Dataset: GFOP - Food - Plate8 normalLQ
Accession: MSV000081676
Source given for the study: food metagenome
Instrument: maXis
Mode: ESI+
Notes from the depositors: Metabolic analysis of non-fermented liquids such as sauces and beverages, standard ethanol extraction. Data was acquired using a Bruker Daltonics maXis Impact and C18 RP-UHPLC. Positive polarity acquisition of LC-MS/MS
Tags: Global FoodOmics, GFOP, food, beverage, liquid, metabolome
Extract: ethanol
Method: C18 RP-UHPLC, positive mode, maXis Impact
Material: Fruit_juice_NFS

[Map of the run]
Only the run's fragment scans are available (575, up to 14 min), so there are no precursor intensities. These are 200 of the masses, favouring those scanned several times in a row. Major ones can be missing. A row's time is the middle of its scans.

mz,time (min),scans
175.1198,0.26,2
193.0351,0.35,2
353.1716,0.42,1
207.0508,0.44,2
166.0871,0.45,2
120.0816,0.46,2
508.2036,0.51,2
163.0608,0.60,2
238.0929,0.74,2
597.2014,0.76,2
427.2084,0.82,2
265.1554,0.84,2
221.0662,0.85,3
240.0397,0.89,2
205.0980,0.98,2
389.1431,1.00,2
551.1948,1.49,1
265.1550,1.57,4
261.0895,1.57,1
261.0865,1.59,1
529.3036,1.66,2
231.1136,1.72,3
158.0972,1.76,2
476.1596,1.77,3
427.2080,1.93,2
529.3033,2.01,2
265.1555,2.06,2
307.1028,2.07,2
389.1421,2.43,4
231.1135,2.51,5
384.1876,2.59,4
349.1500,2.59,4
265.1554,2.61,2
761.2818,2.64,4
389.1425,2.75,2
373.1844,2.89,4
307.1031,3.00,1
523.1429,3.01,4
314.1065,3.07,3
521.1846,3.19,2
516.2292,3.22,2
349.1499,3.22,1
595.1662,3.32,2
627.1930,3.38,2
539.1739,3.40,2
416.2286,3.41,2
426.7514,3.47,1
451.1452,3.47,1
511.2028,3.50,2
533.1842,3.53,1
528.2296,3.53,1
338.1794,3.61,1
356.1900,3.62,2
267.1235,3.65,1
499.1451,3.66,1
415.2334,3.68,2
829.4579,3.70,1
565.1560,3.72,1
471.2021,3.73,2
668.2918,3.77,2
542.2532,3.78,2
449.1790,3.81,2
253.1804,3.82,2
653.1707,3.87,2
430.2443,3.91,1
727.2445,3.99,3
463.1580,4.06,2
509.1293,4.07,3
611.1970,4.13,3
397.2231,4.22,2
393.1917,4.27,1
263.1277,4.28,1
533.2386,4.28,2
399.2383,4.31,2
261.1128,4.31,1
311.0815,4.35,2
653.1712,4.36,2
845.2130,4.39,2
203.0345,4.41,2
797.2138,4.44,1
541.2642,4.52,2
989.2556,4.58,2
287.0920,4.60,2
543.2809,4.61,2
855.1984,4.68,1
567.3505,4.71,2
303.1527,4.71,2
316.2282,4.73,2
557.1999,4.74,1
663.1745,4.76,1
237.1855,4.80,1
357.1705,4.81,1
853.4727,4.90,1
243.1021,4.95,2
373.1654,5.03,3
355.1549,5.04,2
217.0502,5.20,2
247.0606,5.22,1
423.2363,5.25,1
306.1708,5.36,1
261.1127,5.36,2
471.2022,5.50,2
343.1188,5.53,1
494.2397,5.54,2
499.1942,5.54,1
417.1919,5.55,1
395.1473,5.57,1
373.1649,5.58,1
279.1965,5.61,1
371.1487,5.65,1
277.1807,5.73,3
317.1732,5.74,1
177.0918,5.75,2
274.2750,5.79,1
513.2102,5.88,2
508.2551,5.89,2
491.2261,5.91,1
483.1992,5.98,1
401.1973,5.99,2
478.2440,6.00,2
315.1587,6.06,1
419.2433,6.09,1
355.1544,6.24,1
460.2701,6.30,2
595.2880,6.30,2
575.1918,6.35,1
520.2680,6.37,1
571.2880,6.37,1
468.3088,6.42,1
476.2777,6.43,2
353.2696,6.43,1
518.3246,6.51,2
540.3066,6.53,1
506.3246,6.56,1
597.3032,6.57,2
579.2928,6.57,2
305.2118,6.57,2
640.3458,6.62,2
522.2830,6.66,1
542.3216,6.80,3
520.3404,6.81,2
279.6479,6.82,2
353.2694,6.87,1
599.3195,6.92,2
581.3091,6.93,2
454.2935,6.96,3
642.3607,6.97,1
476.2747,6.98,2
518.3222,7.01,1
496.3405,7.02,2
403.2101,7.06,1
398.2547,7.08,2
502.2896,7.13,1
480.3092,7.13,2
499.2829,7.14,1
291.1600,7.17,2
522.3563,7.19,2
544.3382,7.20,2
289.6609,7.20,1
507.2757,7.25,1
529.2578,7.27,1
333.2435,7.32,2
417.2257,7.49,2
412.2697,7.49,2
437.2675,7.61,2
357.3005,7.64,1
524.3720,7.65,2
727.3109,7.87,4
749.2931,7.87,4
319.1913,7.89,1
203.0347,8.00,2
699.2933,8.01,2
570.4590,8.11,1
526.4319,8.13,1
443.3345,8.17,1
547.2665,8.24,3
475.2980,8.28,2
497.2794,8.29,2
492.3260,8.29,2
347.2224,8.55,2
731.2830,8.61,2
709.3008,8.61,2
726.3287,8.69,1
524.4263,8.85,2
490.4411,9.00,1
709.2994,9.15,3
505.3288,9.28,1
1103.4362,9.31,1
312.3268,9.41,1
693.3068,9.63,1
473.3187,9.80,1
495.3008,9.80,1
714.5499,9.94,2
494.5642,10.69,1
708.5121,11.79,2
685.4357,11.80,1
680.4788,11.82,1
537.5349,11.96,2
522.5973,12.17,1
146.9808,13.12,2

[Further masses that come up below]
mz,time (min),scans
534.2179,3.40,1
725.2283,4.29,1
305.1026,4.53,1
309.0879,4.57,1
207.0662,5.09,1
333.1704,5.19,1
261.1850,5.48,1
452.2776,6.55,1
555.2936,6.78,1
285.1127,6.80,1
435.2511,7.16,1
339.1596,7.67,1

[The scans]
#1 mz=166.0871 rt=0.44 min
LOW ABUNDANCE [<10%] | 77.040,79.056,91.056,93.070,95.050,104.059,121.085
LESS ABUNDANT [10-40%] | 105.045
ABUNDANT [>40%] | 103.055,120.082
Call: Assigned product ions: 120.082 C8H10N+, 103.055 C8H7+, 93.070 C7H9+, 91.056 C7H7+. C9H11NO2, seen as [M+H]+. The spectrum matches Phenylalanine, NC(Cc1ccccc1)C(=O)O (MSI level 2). Compound class: Organic acids and derivatives / Carboxylic acids and derivatives.

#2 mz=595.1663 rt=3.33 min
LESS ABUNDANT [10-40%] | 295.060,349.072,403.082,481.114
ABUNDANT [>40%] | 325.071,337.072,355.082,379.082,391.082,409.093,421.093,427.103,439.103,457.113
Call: Fragments: 457.113 C23H21O10+, 325.071 C18H13O6+. [M+H]+, C27H30O15, c1c(-c2ccc(O)cc2)oc2c(C3OC(CO)C(O)C(O)C3O)c(O)c(C3OC(CO)C(O)C(O)C3O)c(O)c2c1=O, Vicenin 2 [level 2] The isomer 5,7-dihydroxy-3-(4-hydroxyphenyl)-6,8-bis[3,4,5-trihydroxy-6-(hydroxymethyl)oxan-2-yl]chromen-4-one (O=c1c(-c2ccc(O)cc2)coc2c(C3OC(CO)C(O)C(O)C3O)c(O)c(C3OC(CO)C(O)C(O)C3O)c(O)c12) fits about as well. Belongs to Phenylpropanoids and polyketides > Flavonoids.

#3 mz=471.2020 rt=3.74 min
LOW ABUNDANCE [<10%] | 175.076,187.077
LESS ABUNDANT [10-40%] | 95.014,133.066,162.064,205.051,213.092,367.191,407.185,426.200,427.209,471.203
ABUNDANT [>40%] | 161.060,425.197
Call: Losses: CH2O2 (formic acid (or H2O + CO)) to 425.197. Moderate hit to Limonin, CC1(C)OC2CC(=O)OCC23C1CC(=O)C1(C)C3CCC2(C)C(c3ccoc3)OC(=O)C3OC321; C26H30O8 as [M+H]+. The formula is firmer than the structure. Belongs to Lipids and lipid-like molecules > Prenol lipids.

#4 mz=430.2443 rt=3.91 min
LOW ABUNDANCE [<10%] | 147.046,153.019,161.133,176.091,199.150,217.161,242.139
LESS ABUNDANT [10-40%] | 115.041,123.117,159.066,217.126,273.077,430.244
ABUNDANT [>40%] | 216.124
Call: Peaks explained: 216.124 C10H18NO4+, 159.066 C7H11O4+, 123.117 C9H15+. Likely COC(=O)CCC(=O)OCCN1C(C)(C)CC(OC(=O)CCC(=O)OC)CC1(C)C (C21H35NO8, [M+H]+). Class: Carboxylic acids and derivatives.
Candidates for C21H35NO8 [M+H]+, with the chance of each: COC(=O)CCC(=O)OCCN1C(C)(C)CC(OC(=O)CCC(=O)OC)CC1(C)C, p=0.76 | other, p=0.24

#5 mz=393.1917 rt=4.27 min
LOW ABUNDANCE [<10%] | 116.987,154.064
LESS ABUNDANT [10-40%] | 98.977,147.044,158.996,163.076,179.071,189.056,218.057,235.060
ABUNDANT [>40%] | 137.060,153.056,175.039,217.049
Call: Tentatively COc1cc(CCC(O)CC(O)CCc2cc(O)c(O)c(OC)c2)ccc1O or a related isomer (C21H28O7, [M+H]+).
Candidates for C21H28O7 [M+H]+, with the chance of each: COc1cc(CCC(O)CC(O)CCc2cc(O)c(O)c(OC)c2)ccc1O, p=0.34 | COc1ccc(CCC(O)CC(O)CCc2cc(O)c(O)c(OC)c2)cc1O, p=0.20 | 1,7-bis(4-hydroxy-3-methoxyphenyl)heptane-2,3,5-triol, COc1cc(CCC(O)CC(O)C(O)Cc2ccc(O)c(OC)c2)ccc1O, p=0.08 | other, p=0.38

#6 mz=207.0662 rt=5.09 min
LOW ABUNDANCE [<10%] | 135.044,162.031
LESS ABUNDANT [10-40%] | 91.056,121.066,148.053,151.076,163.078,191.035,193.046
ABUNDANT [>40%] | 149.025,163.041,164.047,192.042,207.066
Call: Fragments: 163.041 C9H7O3+, 121.066 C8H9O+. Level 2: Citropten | C11H10O4 | [M+H]+ | COc1cc(OC)c2ccc(=O)oc2c1. Compound class: Phenylpropanoids and polyketides / Coumarins and derivatives.

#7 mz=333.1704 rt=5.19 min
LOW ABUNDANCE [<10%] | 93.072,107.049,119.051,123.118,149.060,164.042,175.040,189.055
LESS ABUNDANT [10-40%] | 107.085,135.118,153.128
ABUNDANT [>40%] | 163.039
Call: Assigned product ions: 163.039 C9H7O3+, 153.128 C10H17O+, 135.118 C10H15+. [M+H]+ of C19H24O5; best candidate, uncertain: Marmin, CC(=CCOc1ccc2ccc(=O)oc2c1)CCC(O)C(C)(C)O.
Candidates for C19H24O5 [M+H]+, with the chance of each: Marmin, CC(=CCOc1ccc2ccc(=O)oc2c1)CCC(O)C(C)(C)O, p=0.62 | other, p=0.38

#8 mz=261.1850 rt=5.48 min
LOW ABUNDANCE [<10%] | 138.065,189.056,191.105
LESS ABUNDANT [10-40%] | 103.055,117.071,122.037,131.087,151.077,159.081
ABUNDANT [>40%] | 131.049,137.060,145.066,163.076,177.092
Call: Peaks explained: 163.076 C10H11O2+, 145.066 C10H9O+, 131.049 C9H7O+. Tentatively Paradol, CCCCCCCC(=O)CCc1ccc(O)c(OC)c1 or a related isomer (C17H26O3, [M+H-H2O]+). Class: Phenols.
Candidates for C17H26O3 [M+H-H2O]+, with the chance of each: Paradol, CCCCCCCC(=O)CCc1ccc(O)c(OC)c1, p=0.39 | other, p=0.61

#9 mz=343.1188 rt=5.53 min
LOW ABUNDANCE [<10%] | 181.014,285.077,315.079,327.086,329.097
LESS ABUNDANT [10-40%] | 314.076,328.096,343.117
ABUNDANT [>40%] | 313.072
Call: [M+H]+ of C19H18O6: 6-Demethoxytangeretin, COc1ccc(-c2cc(=O)c3c(OC)cc(OC)c(OC)c3o2)cc1, or an isomer much like it. Class: Flavonoids.
Candidates for C19H18O6 [M+H]+, with the chance of each: 6-Demethoxytangeretin, COc1ccc(-c2cc(=O)c3c(OC)cc(OC)c(OC)c3o2)cc1, p=0.26 | Scutellarein tetramethyl ether, COc1ccc(-c2cc(=O)c3c(OC)c(OC)c(OC)cc3o2)cc1, p=0.08 | other, p=0.66

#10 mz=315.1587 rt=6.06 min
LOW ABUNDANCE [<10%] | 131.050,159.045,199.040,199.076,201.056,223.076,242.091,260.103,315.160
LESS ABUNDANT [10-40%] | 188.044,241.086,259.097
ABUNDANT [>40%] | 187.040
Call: Assigned ions: 259.097 C15H15O4+, 241.086 C15H13O3+, 187.040 C11H7O3+. Putatively 2-(2-hydroxypropan-2-yl)-9-(3-methylbut-2-enyl)-2,3-dihydrofuro[3,2-g]chromen-7-one (C19H22O4, [M+H]+): c1(=O)ccc2cc3c(c(CC=C(C)C)c2o1)OC(C(C)(C)O)C3 Isomers are not excluded. (Phenylpropanoids and polyketides > Coumarins and derivatives)

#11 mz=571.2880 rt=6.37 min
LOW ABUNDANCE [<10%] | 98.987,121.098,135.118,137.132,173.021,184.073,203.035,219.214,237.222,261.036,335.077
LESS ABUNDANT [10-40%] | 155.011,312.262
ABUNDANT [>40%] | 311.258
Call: Assigned ions: 311.258 C19H35O3+, 155.011 C3H8O5P+. Tentatively the lipid LPI 16:1 (C25H47O12P, [M+H]+).

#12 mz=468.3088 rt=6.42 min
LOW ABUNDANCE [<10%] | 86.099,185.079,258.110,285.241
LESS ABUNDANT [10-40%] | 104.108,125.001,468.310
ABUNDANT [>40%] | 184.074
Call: Assigned ions: 184.074 C5H15NO4P+, 104.108 C5H14NO+. Level 3: LPC 14:0 | C22H46NO7P | [M+H]+.

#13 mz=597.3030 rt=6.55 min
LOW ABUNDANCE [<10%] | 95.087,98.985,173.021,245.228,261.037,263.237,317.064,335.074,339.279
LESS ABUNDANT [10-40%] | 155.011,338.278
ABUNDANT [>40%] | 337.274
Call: Assigned ions: 337.274 C21H37O3+, 263.237 C18H31O+, 155.011 C3H8O5P+. Tentatively the lipid LPI 18:2 (C27H49O12P, [M+H]+).

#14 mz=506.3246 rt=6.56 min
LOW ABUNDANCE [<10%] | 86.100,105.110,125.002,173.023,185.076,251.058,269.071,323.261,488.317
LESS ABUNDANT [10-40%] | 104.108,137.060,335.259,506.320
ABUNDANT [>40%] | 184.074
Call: Peaks explained: 335.259 C21H35O3+, 184.074 C5H15NO4P+, 137.060 C8H9O2+. Level 3: LPC 17:2 | C25H48NO7P | [M+H]+.

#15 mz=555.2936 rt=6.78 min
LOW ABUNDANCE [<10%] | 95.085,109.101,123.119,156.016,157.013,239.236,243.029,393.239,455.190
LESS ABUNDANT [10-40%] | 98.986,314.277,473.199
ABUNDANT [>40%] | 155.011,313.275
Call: Probably LPI 16:0, C25H49O12P, as [M+H-H2O]+.

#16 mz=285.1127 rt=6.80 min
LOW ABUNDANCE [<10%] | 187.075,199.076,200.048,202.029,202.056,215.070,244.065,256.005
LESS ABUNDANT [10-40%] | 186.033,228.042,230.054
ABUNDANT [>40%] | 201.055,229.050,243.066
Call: [M+H]+ of C17H16O4; best candidate, uncertain: 4-methoxy-6-(2-methylbut-3-en-2-yl)furo[3,2-g]chromen-7-one, C=CC(C)(C)c1cc2c(OC)c3ccoc3cc2oc1=O. Class: Coumarins and derivatives.
Candidates for C17H16O4 [M+H]+, with the chance of each: 4-methoxy-6-(2-methylbut-3-en-2-yl)furo[3,2-g]chromen-7-one, C=CC(C)(C)c1cc2c(OC)c3ccoc3cc2oc1=O, p=0.56 | other, p=0.44

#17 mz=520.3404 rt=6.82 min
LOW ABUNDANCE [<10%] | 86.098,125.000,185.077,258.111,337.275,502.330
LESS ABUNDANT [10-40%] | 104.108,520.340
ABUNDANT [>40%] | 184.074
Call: Assigned product ions: 502.330 C26H49NO6P+, 184.074 C5H15NO4P+, 125.000 C2H6O4P+, 104.108 C5H14NO+. Level 3: LPC 18:2 | C26H50NO7P | [M+H]+. The chain is known only by its carbons and double bonds.

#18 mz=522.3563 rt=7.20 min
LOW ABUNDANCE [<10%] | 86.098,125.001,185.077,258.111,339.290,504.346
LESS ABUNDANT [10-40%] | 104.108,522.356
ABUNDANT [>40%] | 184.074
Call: Fragment formulas: 184.074 C5H15NO4P+, 104.108 C5H14NO+. Fragments are those of a lysophosphatidylcholine. Mass fits LPC 18:1, C26H52NO7P, as [M+H]+.

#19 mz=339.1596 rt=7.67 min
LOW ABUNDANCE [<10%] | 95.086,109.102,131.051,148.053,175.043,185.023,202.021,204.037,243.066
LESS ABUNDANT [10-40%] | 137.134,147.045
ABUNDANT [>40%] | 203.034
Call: Assigned product ions: 203.034 C11H7O4+, 147.045 C9H7O2+, 137.134 C10H17+, 95.086 C7H11+. Likely 8-geranyloxypsoralen, CC(C)=CCCC(C)=CCOc1c2occc2cc2ccc(=O)oc12 or a close isomer (C21H22O4, [M+H]+). Class: Coumarins and derivatives.
Candidates for C21H22O4 [M+H]+, with the chance of each: 8-geranyloxypsoralen, CC(C)=CCCC(C)=CCOc1c2occc2cc2ccc(=O)oc12, p=0.26 | CC1=C(COc2c3occc3cc3ccc(=O)oc23)CC(C)(C)CC1, p=0.08 | other, p=0.66

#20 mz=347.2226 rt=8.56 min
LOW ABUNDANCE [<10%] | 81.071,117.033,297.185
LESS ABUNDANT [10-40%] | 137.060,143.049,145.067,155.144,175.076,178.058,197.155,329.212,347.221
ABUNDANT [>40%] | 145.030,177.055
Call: Assigned ions: 197.155 C12H21O2+, 177.055 C10H9O3+, 155.144 C10H19O+, 145.030 C9H5O2+, 143.049 C10H7O+, 137.060 C8H9O2+. Likely CCCCCCCCCC(=O)C=C(O)C=Cc1ccc(O)c(OC)c1 (C21H30O4, [M+H]+).
Candidates for C21H30O4 [M+H]+, with the chance of each: CCCCCCCCCC(=O)C=C(O)C=Cc1ccc(O)c(OC)c1, p=0.75 | other, p=0.25

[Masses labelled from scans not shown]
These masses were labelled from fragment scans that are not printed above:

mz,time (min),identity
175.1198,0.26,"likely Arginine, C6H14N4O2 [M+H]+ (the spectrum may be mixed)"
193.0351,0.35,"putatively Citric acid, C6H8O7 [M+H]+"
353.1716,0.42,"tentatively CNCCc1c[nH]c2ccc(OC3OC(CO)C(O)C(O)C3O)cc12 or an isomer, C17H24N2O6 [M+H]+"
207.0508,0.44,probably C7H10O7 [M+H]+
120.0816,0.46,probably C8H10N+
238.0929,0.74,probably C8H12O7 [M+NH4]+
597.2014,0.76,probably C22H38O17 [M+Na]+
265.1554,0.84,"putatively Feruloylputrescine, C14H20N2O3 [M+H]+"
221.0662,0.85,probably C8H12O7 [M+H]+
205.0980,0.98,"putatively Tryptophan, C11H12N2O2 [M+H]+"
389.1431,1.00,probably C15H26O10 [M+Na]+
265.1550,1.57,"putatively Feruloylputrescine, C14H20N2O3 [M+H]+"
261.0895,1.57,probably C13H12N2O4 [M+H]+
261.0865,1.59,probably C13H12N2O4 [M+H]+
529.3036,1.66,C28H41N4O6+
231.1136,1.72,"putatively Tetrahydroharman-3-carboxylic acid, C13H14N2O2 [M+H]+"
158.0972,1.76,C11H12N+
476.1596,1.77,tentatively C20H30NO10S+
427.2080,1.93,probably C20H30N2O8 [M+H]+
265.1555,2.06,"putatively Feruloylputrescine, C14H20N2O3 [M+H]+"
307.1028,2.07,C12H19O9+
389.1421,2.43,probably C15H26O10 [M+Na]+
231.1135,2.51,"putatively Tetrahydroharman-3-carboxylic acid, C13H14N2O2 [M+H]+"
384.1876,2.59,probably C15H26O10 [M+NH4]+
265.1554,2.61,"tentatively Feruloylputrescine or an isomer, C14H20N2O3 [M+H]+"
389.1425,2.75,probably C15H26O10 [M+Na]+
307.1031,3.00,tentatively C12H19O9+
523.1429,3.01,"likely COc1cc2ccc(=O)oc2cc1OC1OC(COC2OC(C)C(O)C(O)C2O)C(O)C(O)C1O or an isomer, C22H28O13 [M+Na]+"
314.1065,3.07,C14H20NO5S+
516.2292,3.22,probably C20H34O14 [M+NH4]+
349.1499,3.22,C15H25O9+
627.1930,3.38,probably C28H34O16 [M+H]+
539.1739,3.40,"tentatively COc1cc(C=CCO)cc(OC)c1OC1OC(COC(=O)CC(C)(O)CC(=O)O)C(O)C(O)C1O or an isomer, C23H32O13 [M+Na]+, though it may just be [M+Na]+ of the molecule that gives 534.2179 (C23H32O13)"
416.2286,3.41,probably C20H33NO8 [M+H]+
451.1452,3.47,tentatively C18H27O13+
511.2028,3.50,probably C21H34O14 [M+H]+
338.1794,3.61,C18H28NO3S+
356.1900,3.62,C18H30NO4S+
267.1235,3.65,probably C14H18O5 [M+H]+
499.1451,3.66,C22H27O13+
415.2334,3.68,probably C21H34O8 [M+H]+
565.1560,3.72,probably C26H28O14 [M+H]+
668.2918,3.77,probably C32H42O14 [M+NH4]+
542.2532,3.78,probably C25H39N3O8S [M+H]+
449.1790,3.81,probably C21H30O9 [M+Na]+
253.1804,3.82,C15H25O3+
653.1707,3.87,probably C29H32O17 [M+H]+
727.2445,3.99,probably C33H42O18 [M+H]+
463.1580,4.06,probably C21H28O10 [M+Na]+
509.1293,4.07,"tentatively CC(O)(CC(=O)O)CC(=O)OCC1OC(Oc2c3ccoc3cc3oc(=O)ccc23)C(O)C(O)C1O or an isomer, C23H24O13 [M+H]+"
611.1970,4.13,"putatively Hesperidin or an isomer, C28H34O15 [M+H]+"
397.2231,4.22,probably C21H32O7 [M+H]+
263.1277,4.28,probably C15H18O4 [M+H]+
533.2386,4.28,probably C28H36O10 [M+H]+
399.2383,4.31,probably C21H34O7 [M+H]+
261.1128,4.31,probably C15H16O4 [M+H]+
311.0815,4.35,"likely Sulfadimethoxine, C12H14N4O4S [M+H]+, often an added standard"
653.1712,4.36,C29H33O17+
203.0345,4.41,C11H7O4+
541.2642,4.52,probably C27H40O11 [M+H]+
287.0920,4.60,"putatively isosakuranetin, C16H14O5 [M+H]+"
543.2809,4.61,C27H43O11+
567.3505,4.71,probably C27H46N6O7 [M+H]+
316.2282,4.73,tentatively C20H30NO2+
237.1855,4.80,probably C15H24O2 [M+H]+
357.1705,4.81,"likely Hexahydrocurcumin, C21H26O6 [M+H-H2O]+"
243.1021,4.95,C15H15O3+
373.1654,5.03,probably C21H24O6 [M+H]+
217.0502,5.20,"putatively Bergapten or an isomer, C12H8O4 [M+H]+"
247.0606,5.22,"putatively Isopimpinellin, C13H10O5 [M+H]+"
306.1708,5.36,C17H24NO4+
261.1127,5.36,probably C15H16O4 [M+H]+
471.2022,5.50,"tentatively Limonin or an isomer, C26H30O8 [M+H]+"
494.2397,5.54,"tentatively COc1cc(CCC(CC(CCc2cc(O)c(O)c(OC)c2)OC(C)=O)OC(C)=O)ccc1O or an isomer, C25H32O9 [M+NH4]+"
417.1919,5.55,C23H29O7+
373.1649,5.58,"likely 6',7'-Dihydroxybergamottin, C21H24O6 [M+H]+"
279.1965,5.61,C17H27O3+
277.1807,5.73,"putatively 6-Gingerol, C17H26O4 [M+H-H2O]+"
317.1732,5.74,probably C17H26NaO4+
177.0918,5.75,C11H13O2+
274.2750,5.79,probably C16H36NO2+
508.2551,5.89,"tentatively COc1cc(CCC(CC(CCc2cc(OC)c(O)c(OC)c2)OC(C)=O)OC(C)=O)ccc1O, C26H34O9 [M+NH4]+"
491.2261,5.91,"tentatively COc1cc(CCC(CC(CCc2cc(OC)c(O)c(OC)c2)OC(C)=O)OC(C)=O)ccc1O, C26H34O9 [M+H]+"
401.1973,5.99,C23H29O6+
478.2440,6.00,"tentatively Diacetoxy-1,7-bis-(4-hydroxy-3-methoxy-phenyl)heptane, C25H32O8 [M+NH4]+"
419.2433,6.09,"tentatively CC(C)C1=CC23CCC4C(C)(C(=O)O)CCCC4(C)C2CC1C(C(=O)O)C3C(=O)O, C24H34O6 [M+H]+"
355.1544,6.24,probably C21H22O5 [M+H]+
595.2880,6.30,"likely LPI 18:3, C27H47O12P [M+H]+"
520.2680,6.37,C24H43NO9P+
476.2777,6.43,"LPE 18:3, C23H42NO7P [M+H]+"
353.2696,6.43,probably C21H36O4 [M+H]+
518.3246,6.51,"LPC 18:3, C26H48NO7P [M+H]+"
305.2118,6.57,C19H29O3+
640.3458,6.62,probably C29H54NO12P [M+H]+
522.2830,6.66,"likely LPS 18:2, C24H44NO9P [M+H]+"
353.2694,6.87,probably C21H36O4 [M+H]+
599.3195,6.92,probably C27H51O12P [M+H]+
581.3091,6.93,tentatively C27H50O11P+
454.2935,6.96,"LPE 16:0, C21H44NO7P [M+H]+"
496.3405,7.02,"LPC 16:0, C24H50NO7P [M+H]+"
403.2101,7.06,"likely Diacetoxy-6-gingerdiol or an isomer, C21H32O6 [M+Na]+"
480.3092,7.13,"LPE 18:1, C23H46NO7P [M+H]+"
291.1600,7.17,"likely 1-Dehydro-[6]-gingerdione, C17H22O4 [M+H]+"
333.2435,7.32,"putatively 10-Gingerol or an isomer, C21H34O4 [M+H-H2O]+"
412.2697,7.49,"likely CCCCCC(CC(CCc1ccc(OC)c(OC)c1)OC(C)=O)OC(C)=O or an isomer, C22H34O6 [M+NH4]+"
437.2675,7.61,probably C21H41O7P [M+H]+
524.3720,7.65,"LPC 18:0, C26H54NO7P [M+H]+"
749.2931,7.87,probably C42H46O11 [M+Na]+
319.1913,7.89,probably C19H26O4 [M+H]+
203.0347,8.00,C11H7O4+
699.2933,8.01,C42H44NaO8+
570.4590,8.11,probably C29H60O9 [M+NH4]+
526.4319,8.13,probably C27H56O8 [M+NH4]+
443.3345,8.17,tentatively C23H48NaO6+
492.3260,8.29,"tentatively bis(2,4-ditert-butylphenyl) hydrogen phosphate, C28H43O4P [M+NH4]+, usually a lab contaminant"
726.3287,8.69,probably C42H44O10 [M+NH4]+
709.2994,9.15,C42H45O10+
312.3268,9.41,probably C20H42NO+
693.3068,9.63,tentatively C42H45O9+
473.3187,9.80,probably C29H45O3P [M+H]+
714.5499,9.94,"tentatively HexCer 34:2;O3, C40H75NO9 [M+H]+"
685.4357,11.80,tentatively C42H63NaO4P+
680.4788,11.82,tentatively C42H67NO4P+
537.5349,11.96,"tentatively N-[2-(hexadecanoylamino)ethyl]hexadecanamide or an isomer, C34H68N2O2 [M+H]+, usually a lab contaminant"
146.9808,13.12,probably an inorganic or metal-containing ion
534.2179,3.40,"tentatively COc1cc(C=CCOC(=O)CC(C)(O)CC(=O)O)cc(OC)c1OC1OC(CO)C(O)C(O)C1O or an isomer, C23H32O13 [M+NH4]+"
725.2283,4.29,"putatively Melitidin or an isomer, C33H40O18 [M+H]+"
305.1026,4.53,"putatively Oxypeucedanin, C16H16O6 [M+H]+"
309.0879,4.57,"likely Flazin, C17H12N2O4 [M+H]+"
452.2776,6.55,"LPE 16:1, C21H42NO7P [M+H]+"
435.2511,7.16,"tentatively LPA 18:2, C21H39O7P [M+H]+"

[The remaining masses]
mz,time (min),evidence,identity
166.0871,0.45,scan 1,"putatively Phenylalanine, C9H11NO2 [M+H]+"
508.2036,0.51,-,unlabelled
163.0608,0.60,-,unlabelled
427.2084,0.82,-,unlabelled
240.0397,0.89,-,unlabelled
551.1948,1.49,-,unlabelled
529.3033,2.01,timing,probably [2M+H]+ of the molecule that gives 265.1555 (putatively Feruloylputrescine)
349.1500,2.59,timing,probably [M+H-H2O]+ of the molecule that gives 384.1876 (C15H26O10)
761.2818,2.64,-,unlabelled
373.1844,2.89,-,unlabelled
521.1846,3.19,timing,probably [M+Na]+ of the molecule that gives 516.2292 (C20H34O14)
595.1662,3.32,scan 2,"putatively Vicenin 2 or an isomer, C27H30O15 [M+H]+"
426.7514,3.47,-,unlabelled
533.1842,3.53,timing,probably [M+Na]+ of the molecule that gives 511.2028 (C21H34O14)
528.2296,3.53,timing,probably [M+NH4]+ of the molecule that gives 511.2028 (C21H34O14)
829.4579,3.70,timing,probably [2M+H]+ of the molecule that gives 415.2334 (C21H34O8)
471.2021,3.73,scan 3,"tentatively Limonin or an isomer, C26H30O8 [M+H]+"
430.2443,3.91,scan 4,"likely COC(=O)CCC(=O)OCCN1C(C)(C)CC(OC(=O)CCC(=O)OC)CC1(C)C, C21H35NO8 [M+H]+, usually a lab contaminant"
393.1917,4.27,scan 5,"tentatively COc1cc(CCC(O)CC(O)CCc2cc(O)c(O)c(OC)c2)ccc1O or an isomer, C21H28O7 [M+H]+"
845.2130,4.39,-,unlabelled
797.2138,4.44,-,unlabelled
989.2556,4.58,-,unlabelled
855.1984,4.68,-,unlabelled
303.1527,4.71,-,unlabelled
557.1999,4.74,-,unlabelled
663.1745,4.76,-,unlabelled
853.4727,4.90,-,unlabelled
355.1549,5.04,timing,probably [M+H-H2O]+ of the molecule that gives 373.1654 (C21H24O6)
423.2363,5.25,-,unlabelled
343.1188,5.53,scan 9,"6-Demethoxytangeretin or an isomer, C19H18O6 [M+H]+"
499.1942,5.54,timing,probably [M+Na]+ of the molecule that gives 494.2397 (C25H32O9)
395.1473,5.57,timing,"probably [M+Na]+ of the molecule that gives 373.1649 (likely 6',7'-Dihydroxybergamottin)"
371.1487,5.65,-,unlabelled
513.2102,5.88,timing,probably [M+Na]+ of the molecule that gives 508.2551 (C26H34O9)
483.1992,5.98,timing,probably [M+Na]+ of the molecule that gives 478.2440 (C25H32O8)
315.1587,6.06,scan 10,"putatively 2-(2-hydroxypropan-2-yl)-9-(3-methylbut-2-enyl)-2,3-dihydrofuro[3,2-g]chromen-7-one, C19H22O4 [M+H]+"
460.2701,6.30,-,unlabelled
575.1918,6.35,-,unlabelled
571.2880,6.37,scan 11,"tentatively LPI 16:1, C25H47O12P [M+H]+"
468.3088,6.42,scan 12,"LPC 14:0, C22H46NO7P [M+H]+"
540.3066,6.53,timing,probably [M+Na]+ of the molecule that gives 518.3246 (LPC 18:3)
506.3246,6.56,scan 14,"LPC 17:2, C25H48NO7P [M+H]+"
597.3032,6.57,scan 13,"tentatively LPI 18:2, C27H49O12P [M+H]+"
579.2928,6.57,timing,probably [M+H-H2O]+ of the molecule that gives 597.3032 (tentatively LPI 18:2)
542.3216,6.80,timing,probably [M+Na]+ of the molecule that gives 520.3404 (LPC 18:2)
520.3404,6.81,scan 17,"LPC 18:2, C26H50NO7P [M+H]+"
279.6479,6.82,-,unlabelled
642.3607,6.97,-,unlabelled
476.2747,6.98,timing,probably [M+Na]+ of the molecule that gives 454.2935 (LPE 16:0)
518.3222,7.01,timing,probably [M+Na]+ of the molecule that gives 496.3405 (LPC 16:0)
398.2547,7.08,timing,probably [M+NH4]+ of the molecule that gives 403.2101 (likely Diacetoxy-6-gingerdiol or an isomer)
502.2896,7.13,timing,probably [M+Na]+ of the molecule that gives 480.3092 (LPE 18:1)
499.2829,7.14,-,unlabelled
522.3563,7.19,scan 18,"LPC 18:1, C26H52NO7P [M+H]+"
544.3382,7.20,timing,probably [M+Na]+ of the molecule that gives 522.3563 (LPC 18:1)
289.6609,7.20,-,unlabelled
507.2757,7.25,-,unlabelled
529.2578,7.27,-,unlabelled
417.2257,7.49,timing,probably [M+Na]+ of the molecule that gives 412.2697 (likely CCCCCC(CC(CCc1ccc(OC)c(OC)c1)OC(C)=O)OC(C)=O or an isomer)
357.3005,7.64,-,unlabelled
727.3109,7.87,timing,probably [M+H]+ of the molecule that gives 749.2931 (C42H46O11)
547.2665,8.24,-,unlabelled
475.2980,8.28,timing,"probably [M+H]+ of the molecule that gives 492.3260 (C28H43O4P), usually a lab contaminant"
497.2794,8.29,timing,"probably [M+Na]+ of the molecule that gives 492.3260 (C28H43O4P), usually a lab contaminant"
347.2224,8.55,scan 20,"likely CCCCCCCCCC(=O)C=C(O)C=Cc1ccc(O)c(OC)c1, C21H30O4 [M+H]+"
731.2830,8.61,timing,probably [M+Na]+ of the molecule that gives 726.3287 (C42H44O10)
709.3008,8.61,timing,probably [M+H]+ of the molecule that gives 726.3287 (C42H44O10)
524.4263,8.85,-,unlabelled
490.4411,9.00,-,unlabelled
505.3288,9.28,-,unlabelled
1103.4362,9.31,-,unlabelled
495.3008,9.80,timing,probably [M+Na]+ of the molecule that gives 473.3187 (C29H45O3P)
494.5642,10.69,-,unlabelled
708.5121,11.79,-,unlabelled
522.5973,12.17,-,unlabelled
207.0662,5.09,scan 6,"putatively Citropten, C11H10O4 [M+H]+"
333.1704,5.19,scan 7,"tentatively Marmin, C19H24O5 [M+H]+"
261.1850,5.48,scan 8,"tentatively Paradol or an isomer, C17H26O3 [M+H-H2O]+"
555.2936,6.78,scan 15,"likely LPI 16:0, C25H49O12P [M+H-H2O]+"
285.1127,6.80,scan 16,"tentatively 4-methoxy-6-(2-methylbut-3-en-2-yl)furo[3,2-g]chromen-7-one, C17H16O4 [M+H]+"
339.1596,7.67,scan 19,"likely 8-geranyloxypsoralen or an isomer, C21H22O4 [M+H]+"

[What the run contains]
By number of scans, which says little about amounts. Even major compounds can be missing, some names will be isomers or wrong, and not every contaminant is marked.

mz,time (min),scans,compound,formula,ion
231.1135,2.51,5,putatively Tetrahydroharman-3-carboxylic acid,C13H14N2O2,[M+H]+
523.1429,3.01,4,likely COc1cc2ccc(=O)oc2cc1OC1OC(COC2OC(C)C(O)C(O)C2O)C(O)C(O)C1O or an isomer,C22H28O13,[M+Na]+
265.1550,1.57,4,putatively Feruloylputrescine,C14H20N2O3,[M+H]+
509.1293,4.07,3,tentatively CC(O)(CC(=O)O)CC(=O)OCC1OC(Oc2c3ccoc3cc3oc(=O)ccc23)C(O)C(O)C1O or an isomer,C23H24O13,[M+H]+
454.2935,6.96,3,LPE 16:0,C21H44NO7P,[M+H]+
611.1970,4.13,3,putatively Hesperidin or an isomer,C28H34O15,[M+H]+
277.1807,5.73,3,putatively 6-Gingerol,C17H26O4,[M+H-H2O]+
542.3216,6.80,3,LPC 18:2,C26H50NO7P,probably [M+Na]+
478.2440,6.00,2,"tentatively Diacetoxy-1,7-bis-(4-hydroxy-3-methoxy-phenyl)heptane",C25H32O8,[M+NH4]+
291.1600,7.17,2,likely 1-Dehydro-[6]-gingerdione,C17H22O4,[M+H]+
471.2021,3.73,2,tentatively Limonin or an isomer,C26H30O8,[M+H]+
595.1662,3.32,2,putatively Vicenin 2 or an isomer,C27H30O15,[M+H]+
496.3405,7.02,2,LPC 16:0,C24H50NO7P,[M+H]+
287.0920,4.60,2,putatively isosakuranetin,C16H14O5,[M+H]+
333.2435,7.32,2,putatively 10-Gingerol or an isomer,C21H34O4,[M+H-H2O]+
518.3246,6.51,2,LPC 18:3,C26H48NO7P,[M+H]+
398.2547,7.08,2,likely Diacetoxy-6-gingerdiol or an isomer,C21H32O6,probably [M+NH4]+
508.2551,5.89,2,tentatively COc1cc(CCC(CC(CCc2cc(OC)c(O)c(OC)c2)OC(C)=O)OC(C)=O)ccc1O,C26H34O9,[M+NH4]+
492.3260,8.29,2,"tentatively bis(2,4-ditert-butylphenyl) hydrogen phosphate, usually a lab contaminant",C28H43O4P,[M+NH4]+
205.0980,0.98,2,putatively Tryptophan,C11H12N2O2,[M+H]+
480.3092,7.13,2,LPE 18:1,C23H46NO7P,[M+H]+
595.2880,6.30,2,likely LPI 18:3,C27H47O12P,[M+H]+
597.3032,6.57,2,tentatively LPI 18:2,C27H49O12P,[M+H]+
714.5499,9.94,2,tentatively HexCer 34:2;O3,C40H75NO9,[M+H]+
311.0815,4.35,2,"likely Sulfadimethoxine, often an added standard",C12H14N4O4S,[M+H]+
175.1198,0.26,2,likely Arginine (the spectrum may be mixed),C6H14N4O2,[M+H]+
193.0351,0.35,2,putatively Citric acid,C6H8O7,[M+H]+
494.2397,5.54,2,tentatively COc1cc(CCC(CC(CCc2cc(O)c(O)c(OC)c2)OC(C)=O)OC(C)=O)ccc1O or an isomer,C25H32O9,[M+NH4]+
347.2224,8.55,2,likely CCCCCCCCCC(=O)C=C(O)C=Cc1ccc(O)c(OC)c1,C21H30O4,[M+H]+
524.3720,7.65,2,LPC 18:0,C26H54NO7P,[M+H]+
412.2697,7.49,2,likely CCCCCC(CC(CCc1ccc(OC)c(OC)c1)OC(C)=O)OC(C)=O or an isomer,C22H34O6,[M+NH4]+
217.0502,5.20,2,putatively Bergapten or an isomer,C12H8O4,[M+H]+
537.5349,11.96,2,"tentatively N-[2-(hexadecanoylamino)ethyl]hexadecanamide or an isomer, usually a lab contaminant",C34H68N2O2,[M+H]+
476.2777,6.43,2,LPE 18:3,C23H42NO7P,[M+H]+
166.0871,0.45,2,putatively Phenylalanine,C9H11NO2,[M+H]+
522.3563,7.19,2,LPC 18:1,C26H52NO7P,[M+H]+
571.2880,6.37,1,tentatively LPI 16:1,C25H47O12P,[M+H]+
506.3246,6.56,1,LPC 17:2,C25H48NO7P,[M+H]+
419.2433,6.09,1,tentatively CC(C)C1=CC23CCC4C(C)(C(=O)O)CCCC4(C)C2CC1C(C(=O)O)C3C(=O)O,C24H34O6,[M+H]+
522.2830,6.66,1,likely LPS 18:2,C24H44NO9P,[M+H]+
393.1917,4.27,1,tentatively COc1cc(CCC(O)CC(O)CCc2cc(O)c(O)c(OC)c2)ccc1O or an isomer,C21H28O7,[M+H]+
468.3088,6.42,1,LPC 14:0,C22H46NO7P,[M+H]+
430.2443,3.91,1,"likely COC(=O)CCC(=O)OCCN1C(C)(C)CC(OC(=O)CCC(=O)OC)CC1(C)C, usually a lab contaminant",C21H35NO8,[M+H]+
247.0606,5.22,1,putatively Isopimpinellin,C13H10O5,[M+H]+
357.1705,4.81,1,likely Hexahydrocurcumin,C21H26O6,[M+H-H2O]+
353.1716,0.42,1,tentatively CNCCc1c[nH]c2ccc(OC3OC(CO)C(O)C(O)C3O)cc12 or an isomer,C17H24N2O6,[M+H]+
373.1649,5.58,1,"likely 6',7'-Dihydroxybergamottin",C21H24O6,[M+H]+
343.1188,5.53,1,6-Demethoxytangeretin or an isomer,C19H18O6,[M+H]+
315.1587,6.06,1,"putatively 2-(2-hydroxypropan-2-yl)-9-(3-methylbut-2-enyl)-2,3-dihydrofuro[3,2-g]chromen-7-one",C19H22O4,[M+H]+
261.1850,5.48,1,tentatively Paradol or an isomer,C17H26O3,[M+H-H2O]+
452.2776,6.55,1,LPE 16:1,C21H42NO7P,[M+H]+
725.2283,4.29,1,putatively Melitidin or an isomer,C33H40O18,[M+H]+
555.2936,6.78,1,likely LPI 16:0,C25H49O12P,[M+H-H2O]+
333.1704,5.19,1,tentatively Marmin,C19H24O5,[M+H]+
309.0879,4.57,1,likely Flazin,C17H12N2O4,[M+H]+
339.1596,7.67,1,likely 8-geranyloxypsoralen or an isomer,C21H22O4,[M+H]+
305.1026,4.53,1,putatively Oxypeucedanin,C16H16O6,[M+H]+
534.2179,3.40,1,tentatively COc1cc(C=CCOC(=O)CC(C)(O)CC(=O)O)cc(OC)c1OC1OC(CO)C(O)C(O)C1O or an isomer,C23H32O13,[M+NH4]+
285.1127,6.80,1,"tentatively 4-methoxy-6-(2-methylbut-3-en-2-yl)furo[3,2-g]chromen-7-one",C17H16O4,[M+H]+
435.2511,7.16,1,tentatively LPA 18:2,C21H39O7P,[M+H]+
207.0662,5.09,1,putatively Citropten,C11H10O4,[M+H]+